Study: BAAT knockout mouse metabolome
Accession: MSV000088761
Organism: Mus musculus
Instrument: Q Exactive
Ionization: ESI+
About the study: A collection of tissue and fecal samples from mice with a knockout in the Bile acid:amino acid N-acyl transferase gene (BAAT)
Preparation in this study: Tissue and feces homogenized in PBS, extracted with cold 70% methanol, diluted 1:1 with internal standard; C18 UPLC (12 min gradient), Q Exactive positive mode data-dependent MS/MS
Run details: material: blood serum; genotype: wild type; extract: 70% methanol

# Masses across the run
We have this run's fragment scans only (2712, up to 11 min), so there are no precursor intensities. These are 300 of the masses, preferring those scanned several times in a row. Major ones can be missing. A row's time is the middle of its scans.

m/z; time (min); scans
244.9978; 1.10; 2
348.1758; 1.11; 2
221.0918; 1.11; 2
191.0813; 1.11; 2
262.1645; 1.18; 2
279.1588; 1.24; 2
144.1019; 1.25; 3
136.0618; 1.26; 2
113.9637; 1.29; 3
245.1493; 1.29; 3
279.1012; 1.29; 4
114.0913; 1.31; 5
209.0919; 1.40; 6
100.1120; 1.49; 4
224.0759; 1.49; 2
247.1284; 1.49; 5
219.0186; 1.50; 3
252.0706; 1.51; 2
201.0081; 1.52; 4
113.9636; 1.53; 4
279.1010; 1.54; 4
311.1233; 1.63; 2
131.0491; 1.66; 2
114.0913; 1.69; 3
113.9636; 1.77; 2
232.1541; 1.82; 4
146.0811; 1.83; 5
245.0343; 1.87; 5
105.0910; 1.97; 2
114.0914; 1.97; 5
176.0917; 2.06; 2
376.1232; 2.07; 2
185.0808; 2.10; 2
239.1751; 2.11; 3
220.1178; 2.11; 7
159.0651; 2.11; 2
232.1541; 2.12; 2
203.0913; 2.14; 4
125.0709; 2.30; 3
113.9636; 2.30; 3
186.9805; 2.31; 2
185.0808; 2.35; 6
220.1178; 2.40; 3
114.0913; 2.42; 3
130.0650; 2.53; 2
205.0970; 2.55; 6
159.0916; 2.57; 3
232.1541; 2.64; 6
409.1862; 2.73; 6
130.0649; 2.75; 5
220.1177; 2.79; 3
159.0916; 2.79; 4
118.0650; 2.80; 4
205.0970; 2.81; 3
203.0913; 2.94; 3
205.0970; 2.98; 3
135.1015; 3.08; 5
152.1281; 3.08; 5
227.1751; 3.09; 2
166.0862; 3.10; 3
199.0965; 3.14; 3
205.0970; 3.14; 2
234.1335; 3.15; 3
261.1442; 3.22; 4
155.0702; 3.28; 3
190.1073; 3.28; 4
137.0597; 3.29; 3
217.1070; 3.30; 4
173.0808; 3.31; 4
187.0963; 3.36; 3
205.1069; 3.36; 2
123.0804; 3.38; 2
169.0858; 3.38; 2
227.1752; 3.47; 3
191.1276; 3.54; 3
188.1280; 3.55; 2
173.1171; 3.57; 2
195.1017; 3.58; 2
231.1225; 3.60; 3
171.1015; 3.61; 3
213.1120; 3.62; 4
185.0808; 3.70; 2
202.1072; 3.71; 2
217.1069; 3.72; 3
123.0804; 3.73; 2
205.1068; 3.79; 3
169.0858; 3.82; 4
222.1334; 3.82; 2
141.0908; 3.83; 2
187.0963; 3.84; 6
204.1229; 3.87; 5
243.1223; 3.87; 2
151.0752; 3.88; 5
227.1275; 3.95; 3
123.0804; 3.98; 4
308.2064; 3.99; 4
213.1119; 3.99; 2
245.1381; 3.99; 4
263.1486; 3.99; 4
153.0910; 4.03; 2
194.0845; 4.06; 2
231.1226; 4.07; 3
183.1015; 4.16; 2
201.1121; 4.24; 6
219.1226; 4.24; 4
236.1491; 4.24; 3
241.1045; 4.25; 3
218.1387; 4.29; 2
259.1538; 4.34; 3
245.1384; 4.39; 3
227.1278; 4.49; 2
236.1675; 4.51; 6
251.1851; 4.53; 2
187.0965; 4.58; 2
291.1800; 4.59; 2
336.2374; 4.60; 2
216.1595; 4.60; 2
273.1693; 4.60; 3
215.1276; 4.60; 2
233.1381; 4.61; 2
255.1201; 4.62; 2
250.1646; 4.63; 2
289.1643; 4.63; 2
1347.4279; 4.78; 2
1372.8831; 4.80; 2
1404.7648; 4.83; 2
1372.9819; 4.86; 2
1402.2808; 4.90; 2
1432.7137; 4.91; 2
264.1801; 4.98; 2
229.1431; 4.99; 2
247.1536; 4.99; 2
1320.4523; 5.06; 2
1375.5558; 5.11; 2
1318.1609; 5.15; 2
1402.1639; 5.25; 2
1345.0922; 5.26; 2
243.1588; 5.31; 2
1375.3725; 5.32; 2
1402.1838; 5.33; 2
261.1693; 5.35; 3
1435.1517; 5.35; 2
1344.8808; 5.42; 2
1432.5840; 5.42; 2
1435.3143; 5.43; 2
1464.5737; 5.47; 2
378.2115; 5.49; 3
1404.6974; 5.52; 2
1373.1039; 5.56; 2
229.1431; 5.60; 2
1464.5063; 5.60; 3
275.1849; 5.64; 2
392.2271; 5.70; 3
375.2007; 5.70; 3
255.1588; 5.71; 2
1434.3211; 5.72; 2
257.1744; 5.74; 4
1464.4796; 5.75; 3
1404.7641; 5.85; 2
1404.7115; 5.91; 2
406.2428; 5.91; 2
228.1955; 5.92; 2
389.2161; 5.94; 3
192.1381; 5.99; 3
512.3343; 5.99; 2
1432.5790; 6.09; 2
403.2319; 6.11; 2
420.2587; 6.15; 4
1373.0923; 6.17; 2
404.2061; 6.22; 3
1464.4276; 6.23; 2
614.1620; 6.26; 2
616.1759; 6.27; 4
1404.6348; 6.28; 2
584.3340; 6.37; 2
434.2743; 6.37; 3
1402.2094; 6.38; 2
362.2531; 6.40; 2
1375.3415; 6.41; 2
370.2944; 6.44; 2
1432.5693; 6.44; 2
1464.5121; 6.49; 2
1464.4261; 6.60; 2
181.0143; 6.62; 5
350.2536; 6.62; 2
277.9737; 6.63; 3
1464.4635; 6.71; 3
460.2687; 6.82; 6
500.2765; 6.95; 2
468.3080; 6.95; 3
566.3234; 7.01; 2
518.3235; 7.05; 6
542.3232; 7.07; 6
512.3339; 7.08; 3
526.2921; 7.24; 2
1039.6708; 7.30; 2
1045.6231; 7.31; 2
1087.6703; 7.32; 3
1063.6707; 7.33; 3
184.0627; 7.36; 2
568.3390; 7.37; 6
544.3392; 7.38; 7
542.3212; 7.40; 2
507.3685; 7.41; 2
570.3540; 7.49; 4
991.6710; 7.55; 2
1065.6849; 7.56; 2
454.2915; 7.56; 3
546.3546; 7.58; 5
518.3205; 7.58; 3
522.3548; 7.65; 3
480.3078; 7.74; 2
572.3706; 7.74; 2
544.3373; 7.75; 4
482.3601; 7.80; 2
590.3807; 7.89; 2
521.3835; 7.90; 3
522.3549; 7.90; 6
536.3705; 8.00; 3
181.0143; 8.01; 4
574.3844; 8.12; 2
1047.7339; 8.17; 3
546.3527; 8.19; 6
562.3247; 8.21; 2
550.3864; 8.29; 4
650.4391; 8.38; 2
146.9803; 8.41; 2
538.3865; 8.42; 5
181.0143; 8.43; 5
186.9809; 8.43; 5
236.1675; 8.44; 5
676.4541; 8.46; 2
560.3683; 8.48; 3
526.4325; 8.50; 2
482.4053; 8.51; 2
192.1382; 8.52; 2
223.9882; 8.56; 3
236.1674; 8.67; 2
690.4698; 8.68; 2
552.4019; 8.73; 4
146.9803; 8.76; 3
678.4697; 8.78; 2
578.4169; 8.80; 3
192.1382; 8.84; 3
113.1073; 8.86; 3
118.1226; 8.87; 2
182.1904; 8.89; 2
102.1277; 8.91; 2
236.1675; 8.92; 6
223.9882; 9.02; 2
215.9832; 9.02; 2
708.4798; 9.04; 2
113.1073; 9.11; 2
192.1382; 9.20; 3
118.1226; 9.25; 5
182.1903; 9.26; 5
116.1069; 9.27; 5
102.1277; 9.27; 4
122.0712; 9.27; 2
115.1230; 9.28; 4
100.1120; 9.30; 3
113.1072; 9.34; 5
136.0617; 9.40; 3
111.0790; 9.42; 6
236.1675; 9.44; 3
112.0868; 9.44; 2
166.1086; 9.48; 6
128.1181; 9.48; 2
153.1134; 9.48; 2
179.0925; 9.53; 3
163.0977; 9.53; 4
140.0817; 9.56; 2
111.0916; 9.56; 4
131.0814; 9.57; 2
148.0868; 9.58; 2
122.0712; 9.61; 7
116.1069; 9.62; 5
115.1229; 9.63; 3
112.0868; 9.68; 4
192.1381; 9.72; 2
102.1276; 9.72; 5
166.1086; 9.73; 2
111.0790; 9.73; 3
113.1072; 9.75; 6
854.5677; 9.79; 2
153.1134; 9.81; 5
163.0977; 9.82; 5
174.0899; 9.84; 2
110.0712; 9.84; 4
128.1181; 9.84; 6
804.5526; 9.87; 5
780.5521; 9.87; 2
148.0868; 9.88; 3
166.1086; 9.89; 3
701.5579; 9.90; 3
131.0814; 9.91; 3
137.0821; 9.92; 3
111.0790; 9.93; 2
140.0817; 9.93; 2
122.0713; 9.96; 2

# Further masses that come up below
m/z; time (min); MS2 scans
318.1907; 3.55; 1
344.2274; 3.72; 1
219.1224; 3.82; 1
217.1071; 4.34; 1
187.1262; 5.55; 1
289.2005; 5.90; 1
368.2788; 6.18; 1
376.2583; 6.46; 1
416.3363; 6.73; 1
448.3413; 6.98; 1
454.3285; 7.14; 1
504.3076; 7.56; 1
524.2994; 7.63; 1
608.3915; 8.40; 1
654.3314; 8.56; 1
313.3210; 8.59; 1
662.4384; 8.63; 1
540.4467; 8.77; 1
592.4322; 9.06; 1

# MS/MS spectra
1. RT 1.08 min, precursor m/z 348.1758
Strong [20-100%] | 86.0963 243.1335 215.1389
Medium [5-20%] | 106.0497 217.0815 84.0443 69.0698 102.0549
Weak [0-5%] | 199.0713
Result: [M+H]+ of C14H25N3O7; a weak lead is Ile-Glu-Ser, CCC(C)C(N)C(=O)NC(CCC(=O)O)C(=O)NC(CO)C(=O)O or something close to it. Confidence 0.58. Class: Polypeptides.
Peaks: 243.1335 C11H19N2O4+; 217.0815 C8H13N2O5+; 215.1389 C10H19N2O3+; 199.0713 C8H11N2O4+; 106.0497 C3H8NO3+; 102.0549 C4H8NO2+; 86.0963 C5H12N+; 84.0443 C4H6NO+; 69.0698 C5H9+

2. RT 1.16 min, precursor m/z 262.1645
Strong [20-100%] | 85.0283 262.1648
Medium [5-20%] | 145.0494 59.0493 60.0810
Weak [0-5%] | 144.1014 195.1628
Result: CAR 5:0;O, C12H23NO5, [M+H]+; acylcarnitine by its class-specific fragments.
Peaks: 262.1648 C12H24NO5+ precursor; 145.0494 C6H9O4+; 144.1014 C7H14NO2+; 85.0283 C4H5O2+; 60.0810 C3H10N+; 59.0493 C3H7O+

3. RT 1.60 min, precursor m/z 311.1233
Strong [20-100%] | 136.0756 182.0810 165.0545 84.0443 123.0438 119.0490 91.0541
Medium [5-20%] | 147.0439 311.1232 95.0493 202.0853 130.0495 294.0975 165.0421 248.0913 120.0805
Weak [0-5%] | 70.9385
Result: Putatively Glutamyltyrosine (C14H18N2O6, [M+H]+): c1cc(CC(NC(=O)CCC(N)C(=O)O)C(=O)O)ccc1O A positional isomer or stereoisomer could give the same spectrum. Class: Carboxylic acids and derivatives.
Peaks: 311.1232 C14H19N2O6+ precursor; 294.0975 C14H16NO6+ (NH3 lost); 248.0913 C13H14NO4+ (CH5NO2 lost); 202.0853 C12H12NO2+; 182.0810 C9H12NO3+ from *NC(Cc1ccc(O)cc1)C(=O)O; 165.0545 C9H9O3+ from *C(Cc1ccc(O)cc1)C(=O)O; 147.0439 C9H7O2+; 136.0756 C8H10NO+ tyrosine immonium; 130.0495 C5H8NO3+ from *C(=O)CCC(N)C(=O)O; 123.0438 C7H7O2+; 119.0490 C8H7O+; 95.0493 C6H7O+ from *c1ccc(O)cc1; 91.0541 C7H7+ benzyl/tropylium; 84.0443 C4H6NO+

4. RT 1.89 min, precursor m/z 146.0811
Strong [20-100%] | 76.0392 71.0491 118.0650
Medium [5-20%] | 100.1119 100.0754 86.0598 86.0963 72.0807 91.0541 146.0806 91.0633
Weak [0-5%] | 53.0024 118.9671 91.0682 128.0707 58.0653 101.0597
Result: [M+H]+ of C6H11NO3; best candidate, uncertain: N-Isobutyrylglycine, CC(C)C(=O)NCC(=O)O. Confidence 0.65. Class: Carboxylic acids and derivatives.
Ranked candidates for C6H11NO3 [M+H]+: N-Isobutyrylglycine, CC(C)C(=O)NCC(=O)O: 0.65; N-butyrylglycine, CCCC(=O)NCC(=O)O: 0.07; none of these: 0.28
Peaks: 146.0806 C6H12NO3+ precursor; 128.0707 C6H10NO2+ (H2O lost); 100.0754 C5H10NO+ (CH2O2 lost); 86.0598 C4H8NO+ (C2H4O2 lost); 76.0392 C2H6NO2+ (C4H6O lost); 72.0807 C4H10N+ (C2H2O3 lost); 71.0491 C4H7O+ (C2H5NO2 lost); 53.0024 C3HO+

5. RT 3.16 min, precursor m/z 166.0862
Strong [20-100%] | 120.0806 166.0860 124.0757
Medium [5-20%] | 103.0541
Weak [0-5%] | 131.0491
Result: Likely Phenylalanine, NC(Cc1ccccc1)C(=O)O (C9H11NO2, [M+H]+). Confidence 0.82. Class: Carboxylic acids and derivatives.
Ranked candidates for C9H11NO2 [M+H]+: Phenylalanine, NC(Cc1ccccc1)C(=O)O: 0.82; none of these: 0.18
Peaks: 166.0860 C9H12NO2+ precursor; 124.0757 C7H10NO+ (C2H2O lost); 120.0806 C8H10N+ phenylalanine immonium; 103.0541 C8H7+ (CH5NO2 lost)

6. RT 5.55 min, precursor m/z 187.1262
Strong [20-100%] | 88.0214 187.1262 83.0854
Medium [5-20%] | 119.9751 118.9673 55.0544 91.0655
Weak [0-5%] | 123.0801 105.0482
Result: Likely 3-cyclohexyl-1,1-dimethylthiourea, CN(C)C(=S)NC1CCCCC1 (C9H18N2S, [M+H]+). Confidence 0.74. Class: Thioureas.
Ranked candidates for C9H18N2S [M+H]+: 3-cyclohexyl-1,1-dimethylthiourea, CN(C)C(=S)NC1CCCCC1: 0.74; none of these: 0.26
Peaks: 187.1262 C9H19N2S+ precursor; 88.0214 C3H6NS+ (C6H13N lost); 83.0854 C6H11+ from *C1CCCCC1; 55.0544 C4H7+

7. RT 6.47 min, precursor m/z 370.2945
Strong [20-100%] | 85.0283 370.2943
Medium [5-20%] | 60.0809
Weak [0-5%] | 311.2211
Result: Level 3: CAR 14:1 | C21H39NO4 | [M+H]+.
Peaks: 370.2943 C21H40NO4+ precursor; 311.2211 C18H31O4+ (C3H9N lost); 85.0283 C4H5O2+; 60.0809 C3H10N+

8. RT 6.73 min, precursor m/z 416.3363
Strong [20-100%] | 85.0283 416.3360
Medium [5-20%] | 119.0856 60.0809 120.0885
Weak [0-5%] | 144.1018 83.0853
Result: CAR 16:0;O, C23H45NO5, [M+H]+; acylcarnitine by its class-specific fragments.
Peaks: 416.3360 C23H46NO5+ precursor; 144.1018 C7H14NO2+; 119.0856 C9H11+; 85.0283 C4H5O2+; 60.0809 C3H10N+

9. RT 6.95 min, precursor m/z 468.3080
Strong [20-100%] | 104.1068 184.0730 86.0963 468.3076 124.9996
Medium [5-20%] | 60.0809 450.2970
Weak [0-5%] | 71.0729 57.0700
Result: Fragments are those of a lysophosphatidylcholine. Mass fits LPC 14:0, C22H46NO7P, as [M+H]+.
Peaks: 468.3076 C22H47NO7P+ precursor; 450.2970 C22H45NO6P+ (H2O lost); 184.0730 C5H15NO4P+; 124.9996 C2H6O4P+; 104.1068 C5H14NO+; 86.0963 C5H12N+; 60.0809 C3H10N+

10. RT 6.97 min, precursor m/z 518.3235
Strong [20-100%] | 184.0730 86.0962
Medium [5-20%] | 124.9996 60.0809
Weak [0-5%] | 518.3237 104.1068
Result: Level 3: LPC 18:3 | C26H48NO7P | [M+H]+. The chain is known only by its carbons and double bonds.
Peaks: 518.3237 C26H49NO7P+ precursor; 184.0730 C5H15NO4P+; 124.9996 C2H6O4P+; 86.0962 C5H12N+; 60.0809 C3H10N+

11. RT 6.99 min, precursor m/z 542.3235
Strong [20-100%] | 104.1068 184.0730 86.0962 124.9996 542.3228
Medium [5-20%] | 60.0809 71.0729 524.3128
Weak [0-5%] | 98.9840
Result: [M+H]+ of LPC 20:5, C28H48NO7P (rule-based lipid annotation). Double-bond position and branching are not determined.
Peaks: 542.3228 C28H49NO7P+ precursor; 524.3128 C28H47NO6P+ (H2O lost); 184.0730 C5H15NO4P+; 124.9996 C2H6O4P+; 104.1068 C5H14NO+; 86.0962 C5H12N+; 60.0809 C3H10N+

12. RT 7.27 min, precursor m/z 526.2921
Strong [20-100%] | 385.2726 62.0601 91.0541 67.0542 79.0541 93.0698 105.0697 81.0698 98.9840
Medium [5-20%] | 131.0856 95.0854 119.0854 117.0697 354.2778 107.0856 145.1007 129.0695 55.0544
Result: LPE 22:6, C27H44NO7P, [M+H]+; lysophosphatidylethanolamine by its class-specific fragments.
Peaks: 385.2726 C25H37O3+; 354.2778 C24H36NO+; 145.1007 C11H13+; 131.0856 C10H11+; 129.0695 C10H9+; 119.0854 C9H11+; 117.0697 C9H9+; 107.0856 C8H11+; 105.0697 C8H9+; 98.9840 H4O4P+; 95.0854 C7H11+; 93.0698 C7H9+; 91.0541 C7H7+; 81.0698 C6H9+; 79.0541 C6H7+; 67.0542 C5H7+; 62.0601 C2H8NO+; 55.0544 C4H7+

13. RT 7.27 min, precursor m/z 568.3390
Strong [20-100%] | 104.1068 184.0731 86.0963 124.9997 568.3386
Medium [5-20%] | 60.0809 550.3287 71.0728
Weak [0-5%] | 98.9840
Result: Lipid: LPC 22:6 (C30H50NO7P, [M+H]+). Double-bond position and branching are not determined.
Peaks: 568.3386 C30H51NO7P+ precursor; 550.3287 C30H49NO6P+ (H2O lost); 184.0731 C5H15NO4P+; 124.9997 C2H6O4P+; 104.1068 C5H14NO+; 86.0963 C5H12N+; 60.0809 C3H10N+

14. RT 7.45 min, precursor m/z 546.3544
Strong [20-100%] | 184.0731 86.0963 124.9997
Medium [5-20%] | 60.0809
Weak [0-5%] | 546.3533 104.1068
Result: [M+H]+ of LPC 20:3, C28H52NO7P (rule-based lipid annotation).
Peaks: 546.3533 C28H53NO7P+ precursor; 184.0731 C5H15NO4P+; 124.9997 C2H6O4P+; 86.0963 C5H12N+; 60.0809 C3H10N+

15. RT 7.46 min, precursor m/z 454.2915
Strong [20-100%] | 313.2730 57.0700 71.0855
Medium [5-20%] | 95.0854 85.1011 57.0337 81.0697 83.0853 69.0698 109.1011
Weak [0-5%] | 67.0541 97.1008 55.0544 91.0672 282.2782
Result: LPE 16:0, C21H44NO7P, [M+H]+; lysophosphatidylethanolamine by its class-specific fragments.
Peaks: 313.2730 C19H37O3+; 109.1011 C8H13+; 97.1008 C7H13+; 95.0854 C7H11+; 85.1011 C6H13+; 83.0853 C6H11+; 81.0697 C6H9+; 71.0855 C5H11+; 69.0698 C5H9+; 67.0541 C5H7+; 57.0700 C4H9+; 57.0337 C3H5O+; 55.0544 C4H7+

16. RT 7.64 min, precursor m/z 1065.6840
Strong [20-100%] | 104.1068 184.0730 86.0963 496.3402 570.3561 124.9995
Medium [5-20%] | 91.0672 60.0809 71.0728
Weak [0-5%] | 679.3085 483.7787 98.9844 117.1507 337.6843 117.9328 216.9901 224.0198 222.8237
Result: [2M+Na]+ of LPC 18:1, C26H52NO7P. This ion alone may not settle the call. Confidence 0.91.
Peaks: 679.3085 C28H54N2NaO11P2+; 104.1068 C5H14NO+; 86.0963 C5H12N+; 60.0809 C3H10N+

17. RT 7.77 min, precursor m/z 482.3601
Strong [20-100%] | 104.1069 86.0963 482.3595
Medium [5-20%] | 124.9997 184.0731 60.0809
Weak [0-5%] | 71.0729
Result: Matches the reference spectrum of LPC O-16:0: C24H52NO6P, ion [M+H]+. Branching and the place of the chain on the backbone are not determined. Compound class: ether lysophosphatidylcholine.
Peaks: 482.3595 C24H53NO6P+ precursor; 184.0731 C5H15NO4P+; 124.9997 C2H6O4P+; 104.1069 C5H14NO+; 86.0963 C5H12N+; 60.0809 C3H10N+

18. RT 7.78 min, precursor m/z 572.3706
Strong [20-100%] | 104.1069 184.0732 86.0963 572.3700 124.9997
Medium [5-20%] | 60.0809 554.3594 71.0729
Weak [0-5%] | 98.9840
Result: LPC 22:4, C30H54NO7P, [M+H]+; lysophosphatidylcholine by its class-specific fragments. Double-bond position and branching are not determined.
Peaks: 572.3700 C30H55NO7P+ precursor; 554.3594 C30H53NO6P+ (H2O lost); 184.0732 C5H15NO4P+; 124.9997 C2H6O4P+; 104.1069 C5H14NO+; 86.0963 C5H12N+; 60.0809 C3H10N+

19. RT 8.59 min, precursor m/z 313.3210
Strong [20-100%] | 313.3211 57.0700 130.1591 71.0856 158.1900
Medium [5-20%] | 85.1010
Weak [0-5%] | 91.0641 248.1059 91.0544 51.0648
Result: [M+H]+ of C19H40N2O; a weak lead is 1-decyl-3-octylurea, CCCCCCCCCCNC(=O)NCCCCCCCC or something close to it. Confidence 0.50. Class: Organic carbonic acids and derivatives.
Peaks: 313.3211 C19H41N2O+ precursor; 158.1900 C10H24N+; 130.1591 C8H20N+; 91.0544 C7H7+; 85.1010 C6H13+; 71.0856 C5H11+; 57.0700 C4H9+

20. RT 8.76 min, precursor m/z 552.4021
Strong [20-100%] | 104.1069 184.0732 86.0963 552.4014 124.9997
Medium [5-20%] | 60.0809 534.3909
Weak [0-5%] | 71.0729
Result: Lipid: LPC 20:0 (C28H58NO7P, [M+H]+).
Peaks: 552.4014 C28H59NO7P+ precursor; 534.3909 C28H57NO6P+ (H2O lost); 184.0732 C5H15NO4P+; 124.9997 C2H6O4P+; 104.1069 C5H14NO+; 86.0963 C5H12N+; 60.0809 C3H10N+

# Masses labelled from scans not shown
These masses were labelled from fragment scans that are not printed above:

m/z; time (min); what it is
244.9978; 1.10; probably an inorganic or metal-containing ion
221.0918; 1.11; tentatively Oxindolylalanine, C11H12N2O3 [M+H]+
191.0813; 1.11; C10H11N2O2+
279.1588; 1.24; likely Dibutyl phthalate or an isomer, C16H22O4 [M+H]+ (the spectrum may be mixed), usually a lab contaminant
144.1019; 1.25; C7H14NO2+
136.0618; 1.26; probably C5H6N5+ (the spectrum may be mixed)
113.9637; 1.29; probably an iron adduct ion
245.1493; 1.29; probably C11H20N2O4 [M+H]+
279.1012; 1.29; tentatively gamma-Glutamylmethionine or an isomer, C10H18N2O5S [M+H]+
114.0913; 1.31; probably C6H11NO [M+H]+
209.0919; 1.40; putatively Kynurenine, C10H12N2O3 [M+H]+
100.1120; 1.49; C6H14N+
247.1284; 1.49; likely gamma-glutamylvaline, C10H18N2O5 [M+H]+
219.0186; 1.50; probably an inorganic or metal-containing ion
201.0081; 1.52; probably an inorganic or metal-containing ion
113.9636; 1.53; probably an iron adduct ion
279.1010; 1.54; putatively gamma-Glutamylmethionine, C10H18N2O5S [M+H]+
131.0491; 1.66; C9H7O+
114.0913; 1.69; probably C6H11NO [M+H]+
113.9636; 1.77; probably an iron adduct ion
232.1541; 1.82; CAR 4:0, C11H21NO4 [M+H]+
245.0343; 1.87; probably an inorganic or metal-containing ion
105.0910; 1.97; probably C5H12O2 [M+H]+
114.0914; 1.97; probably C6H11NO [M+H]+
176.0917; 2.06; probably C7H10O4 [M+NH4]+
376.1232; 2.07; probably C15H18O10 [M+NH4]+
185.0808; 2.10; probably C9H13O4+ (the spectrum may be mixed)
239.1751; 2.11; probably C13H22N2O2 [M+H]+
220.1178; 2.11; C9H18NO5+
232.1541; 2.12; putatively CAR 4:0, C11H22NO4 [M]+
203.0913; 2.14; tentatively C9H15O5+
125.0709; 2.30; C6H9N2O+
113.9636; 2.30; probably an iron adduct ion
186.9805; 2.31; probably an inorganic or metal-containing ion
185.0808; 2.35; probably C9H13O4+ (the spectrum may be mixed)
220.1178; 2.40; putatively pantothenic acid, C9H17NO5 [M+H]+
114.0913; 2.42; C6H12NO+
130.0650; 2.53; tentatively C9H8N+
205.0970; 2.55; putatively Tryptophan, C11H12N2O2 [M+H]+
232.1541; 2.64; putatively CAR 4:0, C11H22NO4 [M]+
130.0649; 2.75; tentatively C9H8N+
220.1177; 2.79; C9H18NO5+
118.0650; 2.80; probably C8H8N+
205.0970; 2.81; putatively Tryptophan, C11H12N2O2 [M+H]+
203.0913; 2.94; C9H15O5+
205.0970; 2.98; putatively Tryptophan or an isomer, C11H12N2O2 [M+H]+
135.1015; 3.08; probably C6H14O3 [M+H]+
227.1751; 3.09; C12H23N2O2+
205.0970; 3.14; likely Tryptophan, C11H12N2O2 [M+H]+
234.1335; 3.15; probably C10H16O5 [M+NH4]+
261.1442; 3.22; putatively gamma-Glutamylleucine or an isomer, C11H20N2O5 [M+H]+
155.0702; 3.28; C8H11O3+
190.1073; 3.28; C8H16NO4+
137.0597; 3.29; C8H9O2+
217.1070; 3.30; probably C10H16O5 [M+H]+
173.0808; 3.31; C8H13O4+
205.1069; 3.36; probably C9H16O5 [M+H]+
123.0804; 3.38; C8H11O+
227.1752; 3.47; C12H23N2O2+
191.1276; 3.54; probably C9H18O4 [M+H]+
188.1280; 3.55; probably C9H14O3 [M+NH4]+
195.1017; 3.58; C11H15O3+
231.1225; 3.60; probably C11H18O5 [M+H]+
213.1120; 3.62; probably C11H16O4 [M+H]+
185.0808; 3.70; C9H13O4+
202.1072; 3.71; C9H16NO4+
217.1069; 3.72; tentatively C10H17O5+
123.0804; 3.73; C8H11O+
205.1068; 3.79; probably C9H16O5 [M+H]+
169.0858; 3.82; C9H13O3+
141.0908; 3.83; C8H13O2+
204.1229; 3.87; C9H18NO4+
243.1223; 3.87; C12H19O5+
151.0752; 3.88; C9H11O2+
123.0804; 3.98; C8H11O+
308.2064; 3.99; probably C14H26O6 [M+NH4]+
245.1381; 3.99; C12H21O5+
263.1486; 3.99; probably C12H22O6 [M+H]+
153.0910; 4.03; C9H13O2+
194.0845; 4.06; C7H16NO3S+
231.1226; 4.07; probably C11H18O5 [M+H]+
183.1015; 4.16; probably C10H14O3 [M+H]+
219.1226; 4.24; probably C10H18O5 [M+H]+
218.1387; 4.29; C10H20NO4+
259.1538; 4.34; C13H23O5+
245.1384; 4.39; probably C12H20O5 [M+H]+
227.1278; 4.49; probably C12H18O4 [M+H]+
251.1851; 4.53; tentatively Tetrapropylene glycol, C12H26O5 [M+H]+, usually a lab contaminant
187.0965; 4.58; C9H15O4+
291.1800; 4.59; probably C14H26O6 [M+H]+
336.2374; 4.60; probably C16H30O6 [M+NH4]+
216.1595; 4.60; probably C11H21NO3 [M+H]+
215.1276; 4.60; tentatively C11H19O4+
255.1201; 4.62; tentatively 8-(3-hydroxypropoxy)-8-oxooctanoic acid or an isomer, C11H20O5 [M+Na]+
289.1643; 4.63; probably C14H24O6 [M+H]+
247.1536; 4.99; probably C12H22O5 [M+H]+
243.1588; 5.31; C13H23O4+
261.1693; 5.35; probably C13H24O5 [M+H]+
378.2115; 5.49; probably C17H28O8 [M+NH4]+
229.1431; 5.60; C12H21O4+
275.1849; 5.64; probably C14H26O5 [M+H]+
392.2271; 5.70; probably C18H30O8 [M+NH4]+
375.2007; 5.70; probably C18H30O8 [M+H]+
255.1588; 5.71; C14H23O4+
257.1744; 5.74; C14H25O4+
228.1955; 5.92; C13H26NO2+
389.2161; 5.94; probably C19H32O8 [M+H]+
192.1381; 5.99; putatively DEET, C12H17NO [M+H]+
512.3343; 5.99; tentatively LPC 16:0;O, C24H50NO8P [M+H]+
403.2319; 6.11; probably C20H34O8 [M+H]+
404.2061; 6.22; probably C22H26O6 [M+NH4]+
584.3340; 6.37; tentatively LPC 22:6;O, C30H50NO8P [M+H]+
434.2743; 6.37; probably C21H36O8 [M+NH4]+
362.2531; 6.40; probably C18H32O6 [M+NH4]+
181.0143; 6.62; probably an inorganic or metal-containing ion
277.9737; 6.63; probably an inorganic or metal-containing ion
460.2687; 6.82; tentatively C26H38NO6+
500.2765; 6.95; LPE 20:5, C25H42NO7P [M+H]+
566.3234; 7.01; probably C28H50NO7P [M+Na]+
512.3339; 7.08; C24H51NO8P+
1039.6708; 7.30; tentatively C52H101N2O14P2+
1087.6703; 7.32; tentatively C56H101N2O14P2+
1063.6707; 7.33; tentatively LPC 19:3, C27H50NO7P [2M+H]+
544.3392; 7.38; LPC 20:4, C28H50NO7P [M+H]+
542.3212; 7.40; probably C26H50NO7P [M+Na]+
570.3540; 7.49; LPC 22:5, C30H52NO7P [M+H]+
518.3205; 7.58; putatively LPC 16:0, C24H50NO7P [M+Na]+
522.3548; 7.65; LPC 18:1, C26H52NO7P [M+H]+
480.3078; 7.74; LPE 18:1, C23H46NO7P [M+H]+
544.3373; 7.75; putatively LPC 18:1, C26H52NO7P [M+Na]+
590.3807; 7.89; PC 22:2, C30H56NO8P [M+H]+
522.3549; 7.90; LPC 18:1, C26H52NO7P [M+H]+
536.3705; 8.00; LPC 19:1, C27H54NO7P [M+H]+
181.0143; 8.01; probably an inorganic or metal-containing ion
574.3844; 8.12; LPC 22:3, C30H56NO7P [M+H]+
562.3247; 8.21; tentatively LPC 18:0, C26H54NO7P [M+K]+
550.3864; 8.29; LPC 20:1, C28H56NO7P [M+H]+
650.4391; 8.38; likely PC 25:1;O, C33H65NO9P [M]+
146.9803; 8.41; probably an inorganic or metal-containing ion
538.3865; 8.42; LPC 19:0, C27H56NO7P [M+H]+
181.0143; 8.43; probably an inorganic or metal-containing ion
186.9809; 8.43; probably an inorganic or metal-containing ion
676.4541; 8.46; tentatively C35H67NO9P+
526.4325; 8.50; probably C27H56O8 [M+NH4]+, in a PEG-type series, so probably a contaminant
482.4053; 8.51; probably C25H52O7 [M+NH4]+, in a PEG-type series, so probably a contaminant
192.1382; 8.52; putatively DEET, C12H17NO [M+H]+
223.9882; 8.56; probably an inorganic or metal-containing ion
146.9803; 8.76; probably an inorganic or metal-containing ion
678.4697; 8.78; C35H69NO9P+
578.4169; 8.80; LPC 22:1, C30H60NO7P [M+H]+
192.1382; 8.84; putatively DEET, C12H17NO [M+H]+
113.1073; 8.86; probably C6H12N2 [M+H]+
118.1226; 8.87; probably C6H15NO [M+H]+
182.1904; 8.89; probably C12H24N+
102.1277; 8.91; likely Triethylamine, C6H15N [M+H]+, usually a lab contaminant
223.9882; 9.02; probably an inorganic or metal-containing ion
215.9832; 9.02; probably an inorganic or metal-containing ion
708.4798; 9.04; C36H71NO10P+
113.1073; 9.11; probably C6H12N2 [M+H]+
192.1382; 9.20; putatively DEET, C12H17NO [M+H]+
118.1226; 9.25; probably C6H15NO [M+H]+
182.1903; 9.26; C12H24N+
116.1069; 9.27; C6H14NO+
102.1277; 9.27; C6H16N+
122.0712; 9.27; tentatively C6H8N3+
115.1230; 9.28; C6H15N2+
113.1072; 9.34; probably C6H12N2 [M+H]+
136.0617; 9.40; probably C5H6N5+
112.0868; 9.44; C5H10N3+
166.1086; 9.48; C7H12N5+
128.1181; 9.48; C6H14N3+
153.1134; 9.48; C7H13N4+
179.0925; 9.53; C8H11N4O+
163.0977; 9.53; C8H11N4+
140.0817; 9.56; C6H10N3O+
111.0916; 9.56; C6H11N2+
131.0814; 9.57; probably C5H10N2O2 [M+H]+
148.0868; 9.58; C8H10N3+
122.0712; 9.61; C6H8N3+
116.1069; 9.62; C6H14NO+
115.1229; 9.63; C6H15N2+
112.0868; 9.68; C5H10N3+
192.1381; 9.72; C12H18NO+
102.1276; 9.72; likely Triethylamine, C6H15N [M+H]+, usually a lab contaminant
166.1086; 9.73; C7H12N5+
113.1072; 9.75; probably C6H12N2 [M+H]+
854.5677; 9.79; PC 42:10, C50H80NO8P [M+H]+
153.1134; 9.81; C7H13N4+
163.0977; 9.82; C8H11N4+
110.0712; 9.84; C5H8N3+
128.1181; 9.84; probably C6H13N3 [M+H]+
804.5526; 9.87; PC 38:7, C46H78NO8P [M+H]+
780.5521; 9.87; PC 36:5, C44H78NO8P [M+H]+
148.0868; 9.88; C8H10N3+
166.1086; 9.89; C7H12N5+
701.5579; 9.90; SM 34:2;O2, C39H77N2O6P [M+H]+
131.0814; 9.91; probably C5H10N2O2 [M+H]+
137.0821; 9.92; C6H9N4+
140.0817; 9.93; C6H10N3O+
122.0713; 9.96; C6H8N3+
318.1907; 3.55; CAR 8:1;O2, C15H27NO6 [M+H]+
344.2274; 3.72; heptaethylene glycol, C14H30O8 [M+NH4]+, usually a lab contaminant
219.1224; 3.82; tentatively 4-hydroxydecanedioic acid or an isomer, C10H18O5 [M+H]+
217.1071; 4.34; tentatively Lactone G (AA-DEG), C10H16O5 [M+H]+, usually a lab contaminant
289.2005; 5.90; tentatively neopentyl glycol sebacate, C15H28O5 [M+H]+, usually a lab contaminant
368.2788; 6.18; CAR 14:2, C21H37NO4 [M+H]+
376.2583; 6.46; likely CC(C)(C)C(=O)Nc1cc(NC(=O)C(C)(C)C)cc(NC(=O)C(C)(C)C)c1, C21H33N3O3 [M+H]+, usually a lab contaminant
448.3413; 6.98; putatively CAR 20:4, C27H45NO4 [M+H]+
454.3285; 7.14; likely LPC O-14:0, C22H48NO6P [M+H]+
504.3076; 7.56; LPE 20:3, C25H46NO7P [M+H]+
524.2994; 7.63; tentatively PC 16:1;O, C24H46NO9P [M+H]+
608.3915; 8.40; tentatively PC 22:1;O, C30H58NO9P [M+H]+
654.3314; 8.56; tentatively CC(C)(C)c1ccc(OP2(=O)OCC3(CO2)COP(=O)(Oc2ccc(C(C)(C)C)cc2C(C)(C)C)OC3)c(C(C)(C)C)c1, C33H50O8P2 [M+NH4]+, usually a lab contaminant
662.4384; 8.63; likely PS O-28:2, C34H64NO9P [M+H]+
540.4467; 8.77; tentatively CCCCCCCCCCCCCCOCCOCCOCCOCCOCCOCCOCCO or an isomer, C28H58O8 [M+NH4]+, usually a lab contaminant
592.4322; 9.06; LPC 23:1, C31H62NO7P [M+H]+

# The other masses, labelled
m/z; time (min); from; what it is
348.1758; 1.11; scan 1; tentatively Ile-Glu-Ser or an isomer, C14H25N3O7 [M+H]+
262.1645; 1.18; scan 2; CAR 5:0;O, C12H23NO5 [M+H]+
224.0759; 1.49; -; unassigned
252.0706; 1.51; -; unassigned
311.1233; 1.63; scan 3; putatively Glutamyltyrosine, C14H18N2O6 [M+H]+
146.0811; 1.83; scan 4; tentatively N-Isobutyrylglycine, C6H11NO3 [M+H]+
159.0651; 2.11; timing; probably [M+H]+ of the molecule that gives 176.0917 (C7H10O4)
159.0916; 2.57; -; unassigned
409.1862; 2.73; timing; probably [2M+H]+ of the molecule that gives 205.0970 (putatively Tryptophan)
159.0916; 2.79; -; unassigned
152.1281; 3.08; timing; probably [M+NH4]+ of the molecule that gives 135.1015 (C6H14O3)
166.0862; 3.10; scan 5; likely Phenylalanine, C9H11NO2 [M+H]+
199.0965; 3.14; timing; probably [M+H-H2O]+ of the molecule that gives 234.1335 (C10H16O5)
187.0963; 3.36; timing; probably [M+H-H2O]+ of the molecule that gives 205.1069 (C9H16O5)
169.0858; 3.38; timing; probably [M+H-2H2O]+ of the molecule that gives 205.1069 (C9H16O5)
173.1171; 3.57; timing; probably [M+H-H2O]+ of the molecule that gives 191.1276 (C9H18O4)
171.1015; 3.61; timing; probably [M+H]+ of the molecule that gives 188.1280 (C9H14O3)
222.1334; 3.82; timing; probably [M+NH4]+ of the molecule that gives 205.1068 (C9H16O5)
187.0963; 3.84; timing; probably [M+H-H2O]+ of the molecule that gives 205.1068 (C9H16O5)
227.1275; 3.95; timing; probably [M+H-2H2O]+ of the molecule that gives 263.1486 (C12H22O6)
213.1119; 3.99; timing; probably [M+H-H2O]+ of the molecule that gives 231.1226 (C11H18O5)
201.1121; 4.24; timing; probably [M+H-H2O]+ of the molecule that gives 219.1226 (C10H18O5)
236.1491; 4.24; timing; probably [M+NH4]+ of the molecule that gives 219.1226 (C10H18O5)
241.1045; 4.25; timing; probably [M+Na]+ of the molecule that gives 219.1226 (C10H18O5)
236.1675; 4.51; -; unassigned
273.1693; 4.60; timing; probably [M+H-H2O]+ of the molecule that gives 291.1800 (C14H26O6)
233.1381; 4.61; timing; probably [M+H]+ of the molecule that gives 255.1201 (tentatively 8-(3-hydroxypropoxy)-8-oxooctanoic acid or an isomer)
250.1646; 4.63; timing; probably [M+NH4]+ of the molecule that gives 255.1201 (tentatively 8-(3-hydroxypropoxy)-8-oxooctanoic acid or an isomer)
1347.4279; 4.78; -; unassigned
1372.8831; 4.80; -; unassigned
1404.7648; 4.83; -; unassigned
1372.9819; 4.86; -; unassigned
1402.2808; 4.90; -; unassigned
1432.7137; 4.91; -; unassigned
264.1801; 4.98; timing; probably [M+NH4]+ of the molecule that gives 247.1536 (C12H22O5)
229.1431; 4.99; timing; probably [M+H-H2O]+ of the molecule that gives 247.1536 (C12H22O5)
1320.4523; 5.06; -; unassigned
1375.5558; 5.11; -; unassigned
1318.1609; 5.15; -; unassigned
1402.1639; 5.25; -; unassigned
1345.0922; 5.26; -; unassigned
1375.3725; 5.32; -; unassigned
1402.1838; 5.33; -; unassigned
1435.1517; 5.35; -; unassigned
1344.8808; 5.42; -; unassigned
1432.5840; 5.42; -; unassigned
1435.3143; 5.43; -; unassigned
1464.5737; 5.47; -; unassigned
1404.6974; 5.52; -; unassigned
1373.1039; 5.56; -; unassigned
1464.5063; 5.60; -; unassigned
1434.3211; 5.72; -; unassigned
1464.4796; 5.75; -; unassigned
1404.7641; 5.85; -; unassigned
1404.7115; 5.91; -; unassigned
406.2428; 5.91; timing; probably [M+NH4]+ of the molecule that gives 389.2161 (C19H32O8)
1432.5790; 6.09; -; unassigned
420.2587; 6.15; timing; probably [M+NH4]+ of the molecule that gives 403.2319 (C20H34O8)
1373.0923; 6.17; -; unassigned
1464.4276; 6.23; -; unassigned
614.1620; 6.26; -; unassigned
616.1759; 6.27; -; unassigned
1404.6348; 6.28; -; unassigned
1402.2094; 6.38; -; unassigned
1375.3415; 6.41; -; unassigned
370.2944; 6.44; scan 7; CAR 14:1, C21H39NO4 [M+H]+
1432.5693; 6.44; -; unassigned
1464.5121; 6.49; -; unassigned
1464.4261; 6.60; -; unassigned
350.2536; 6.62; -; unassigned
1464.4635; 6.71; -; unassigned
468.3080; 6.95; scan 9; LPC 14:0, C22H46NO7P [M+H]+
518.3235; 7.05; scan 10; LPC 18:3, C26H48NO7P [M+H]+
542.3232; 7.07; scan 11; LPC 20:5, C28H48NO7P [M+H]+
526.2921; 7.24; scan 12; LPE 22:6, C27H44NO7P [M+H]+
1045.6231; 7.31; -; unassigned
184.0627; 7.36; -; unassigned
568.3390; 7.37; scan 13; LPC 22:6, C30H50NO7P [M+H]+
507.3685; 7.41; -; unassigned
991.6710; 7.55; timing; probably [2M+H]+ of the molecule that gives 518.3205 (putatively LPC 16:0)
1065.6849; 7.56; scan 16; likely LPC 18:1, C26H52NO7P [2M+Na]+
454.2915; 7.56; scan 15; LPE 16:0, C21H44NO7P [M+H]+
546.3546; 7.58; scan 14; LPC 20:3, C28H52NO7P [M+H]+
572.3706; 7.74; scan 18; LPC 22:4, C30H54NO7P [M+H]+
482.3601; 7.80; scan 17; putatively LPC O-16:0, C24H52NO6P [M+H]+
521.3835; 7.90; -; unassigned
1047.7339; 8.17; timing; probably [2M+H]+ of the molecule that gives 562.3247 (tentatively LPC 18:0)
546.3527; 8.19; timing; probably [M+Na]+ of the molecule that gives 562.3247 (tentatively LPC 18:0)
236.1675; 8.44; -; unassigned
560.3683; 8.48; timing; probably [M+Na]+ of the molecule that gives 538.3865 (LPC 19:0)
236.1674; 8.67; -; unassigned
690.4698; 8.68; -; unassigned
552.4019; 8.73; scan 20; LPC 20:0, C28H58NO7P [M+H]+
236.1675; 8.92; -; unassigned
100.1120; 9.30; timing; probably [M+H-H2O]+ of the molecule that gives 118.1226 (C6H15NO)
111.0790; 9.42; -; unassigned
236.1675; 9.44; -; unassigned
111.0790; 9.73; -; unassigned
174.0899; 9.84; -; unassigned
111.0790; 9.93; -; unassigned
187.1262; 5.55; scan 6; likely 3-cyclohexyl-1,1-dimethylthiourea, C9H18N2S [M+H]+
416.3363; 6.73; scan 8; CAR 16:0;O, C23H45NO5 [M+H]+
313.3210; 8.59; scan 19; tentatively 1-decyl-3-octylurea or an isomer, C19H40N2O [M+H]+, usually a lab contaminant

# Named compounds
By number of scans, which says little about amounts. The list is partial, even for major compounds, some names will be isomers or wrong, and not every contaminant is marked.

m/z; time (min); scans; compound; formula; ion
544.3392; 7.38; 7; LPC 20:4; C28H50NO7P; [M+H]+
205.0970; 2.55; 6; putatively Tryptophan; C11H12N2O2; [M+H]+
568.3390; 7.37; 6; LPC 22:6; C30H50NO7P; [M+H]+
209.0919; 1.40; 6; putatively Kynurenine; C10H12N2O3; [M+H]+
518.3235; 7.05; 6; LPC 18:3; C26H48NO7P; [M+H]+
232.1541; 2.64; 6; putatively CAR 4:0; C11H22NO4; [M]+
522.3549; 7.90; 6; LPC 18:1; C26H52NO7P; [M+H]+
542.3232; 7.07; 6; LPC 20:5; C28H48NO7P; [M+H]+
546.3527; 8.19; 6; tentatively LPC 18:0; C26H54NO7P; probably [M+Na]+
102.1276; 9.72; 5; likely Triethylamine, usually a lab contaminant; C6H15N; [M+H]+
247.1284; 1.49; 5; likely gamma-glutamylvaline; C10H18N2O5; [M+H]+
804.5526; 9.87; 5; PC 38:7; C46H78NO8P; [M+H]+
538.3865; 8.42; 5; LPC 19:0; C27H56NO7P; [M+H]+
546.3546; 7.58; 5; LPC 20:3; C28H52NO7P; [M+H]+
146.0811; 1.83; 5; tentatively N-Isobutyrylglycine; C6H11NO3; [M+H]+
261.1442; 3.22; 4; putatively gamma-Glutamylleucine or an isomer; C11H20N2O5; [M+H]+
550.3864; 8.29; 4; LPC 20:1; C28H56NO7P; [M+H]+
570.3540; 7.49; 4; LPC 22:5; C30H52NO7P; [M+H]+
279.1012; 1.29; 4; tentatively gamma-Glutamylmethionine or an isomer; C10H18N2O5S; [M+H]+
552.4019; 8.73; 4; LPC 20:0; C28H58NO7P; [M+H]+
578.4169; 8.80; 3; LPC 22:1; C30H60NO7P; [M+H]+
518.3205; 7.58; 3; putatively LPC 16:0; C24H50NO7P; [M+Na]+
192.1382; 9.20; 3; putatively DEET; C12H17NO; [M+H]+
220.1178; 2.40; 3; putatively pantothenic acid; C9H17NO5; [M+H]+
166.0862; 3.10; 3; likely Phenylalanine; C9H11NO2; [M+H]+
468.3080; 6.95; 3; LPC 14:0; C22H46NO7P; [M+H]+
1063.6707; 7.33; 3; tentatively LPC 19:3; C27H50NO7P; [2M+H]+
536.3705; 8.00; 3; LPC 19:1; C27H54NO7P; [M+H]+
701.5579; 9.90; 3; SM 34:2;O2; C39H77N2O6P; [M+H]+
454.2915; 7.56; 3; LPE 16:0; C21H44NO7P; [M+H]+
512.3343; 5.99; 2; tentatively LPC 16:0;O; C24H50NO8P; [M+H]+
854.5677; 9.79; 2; PC 42:10; C50H80NO8P; [M+H]+
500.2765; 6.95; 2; LPE 20:5; C25H42NO7P; [M+H]+
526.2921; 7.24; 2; LPE 22:6; C27H44NO7P; [M+H]+
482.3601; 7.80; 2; putatively LPC O-16:0; C24H52NO6P; [M+H]+
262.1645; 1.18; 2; CAR 5:0;O; C12H23NO5; [M+H]+
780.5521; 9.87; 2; PC 36:5; C44H78NO8P; [M+H]+
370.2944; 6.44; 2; CAR 14:1; C21H39NO4; [M+H]+
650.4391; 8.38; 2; likely PC 25:1;O; C33H65NO9P; [M]+
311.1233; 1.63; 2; putatively Glutamyltyrosine; C14H18N2O6; [M+H]+
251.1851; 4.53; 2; tentatively Tetrapropylene glycol, usually a lab contaminant; C12H26O5; [M+H]+
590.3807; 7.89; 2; PC 22:2; C30H56NO8P; [M+H]+
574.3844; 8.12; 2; LPC 22:3; C30H56NO7P; [M+H]+
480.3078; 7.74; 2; LPE 18:1; C23H46NO7P; [M+H]+
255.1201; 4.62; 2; tentatively 8-(3-hydroxypropoxy)-8-oxooctanoic acid or an isomer; C11H20O5; [M+Na]+
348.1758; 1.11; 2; tentatively Ile-Glu-Ser or an isomer; C14H25N3O7; [M+H]+
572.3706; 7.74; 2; LPC 22:4; C30H54NO7P; [M+H]+
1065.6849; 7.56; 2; likely LPC 18:1; C26H52NO7P; [2M+Na]+
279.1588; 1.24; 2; likely Dibutyl phthalate or an isomer (the spectrum may be mixed), usually a lab contaminant; C16H22O4; [M+H]+
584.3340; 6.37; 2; tentatively LPC 22:6;O; C30H50NO8P; [M+H]+
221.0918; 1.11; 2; tentatively Oxindolylalanine; C11H12N2O3; [M+H]+
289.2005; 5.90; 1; tentatively neopentyl glycol sebacate, usually a lab contaminant; C15H28O5; [M+H]+
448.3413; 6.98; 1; putatively CAR 20:4; C27H45NO4; [M+H]+
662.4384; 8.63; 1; likely PS O-28:2; C34H64NO9P; [M+H]+
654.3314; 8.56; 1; tentatively CC(C)(C)c1ccc(OP2(=O)OCC3(CO2)COP(=O)(Oc2ccc(C(C)(C)C)cc2C(C)(C)C)OC3)c(C(C)(C)C)c1, usually a lab contaminant; C33H50O8P2; [M+NH4]+
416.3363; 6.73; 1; CAR 16:0;O; C23H45NO5; [M+H]+
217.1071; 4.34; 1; tentatively Lactone G (AA-DEG), usually a lab contaminant; C10H16O5; [M+H]+
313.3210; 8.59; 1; tentatively 1-decyl-3-octylurea or an isomer, usually a lab contaminant; C19H40N2O; [M+H]+
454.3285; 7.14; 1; likely LPC O-14:0; C22H48NO6P; [M+H]+
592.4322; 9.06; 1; LPC 23:1; C31H62NO7P; [M+H]+
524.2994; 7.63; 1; tentatively PC 16:1;O; C24H46NO9P; [M+H]+
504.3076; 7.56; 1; LPE 20:3; C25H46NO7P; [M+H]+
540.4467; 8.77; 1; tentatively CCCCCCCCCCCCCCOCCOCCOCCOCCOCCOCCOCCO or an isomer, usually a lab contaminant; C28H58O8; [M+NH4]+
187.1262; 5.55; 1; likely 3-cyclohexyl-1,1-dimethylthiourea; C9H18N2S; [M+H]+
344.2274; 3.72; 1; heptaethylene glycol, usually a lab contaminant; C14H30O8; [M+NH4]+
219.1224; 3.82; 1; tentatively 4-hydroxydecanedioic acid or an isomer; C10H18O5; [M+H]+
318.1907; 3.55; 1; CAR 8:1;O2; C15H27NO6; [M+H]+
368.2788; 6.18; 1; CAR 14:2; C21H37NO4; [M+H]+
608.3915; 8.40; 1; tentatively PC 22:1;O; C30H58NO9P; [M+H]+
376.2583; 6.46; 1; likely CC(C)(C)C(=O)Nc1cc(NC(=O)C(C)(C)C)cc(NC(=O)C(C)(C)C)c1, usually a lab contaminant; C21H33N3O3; [M+H]+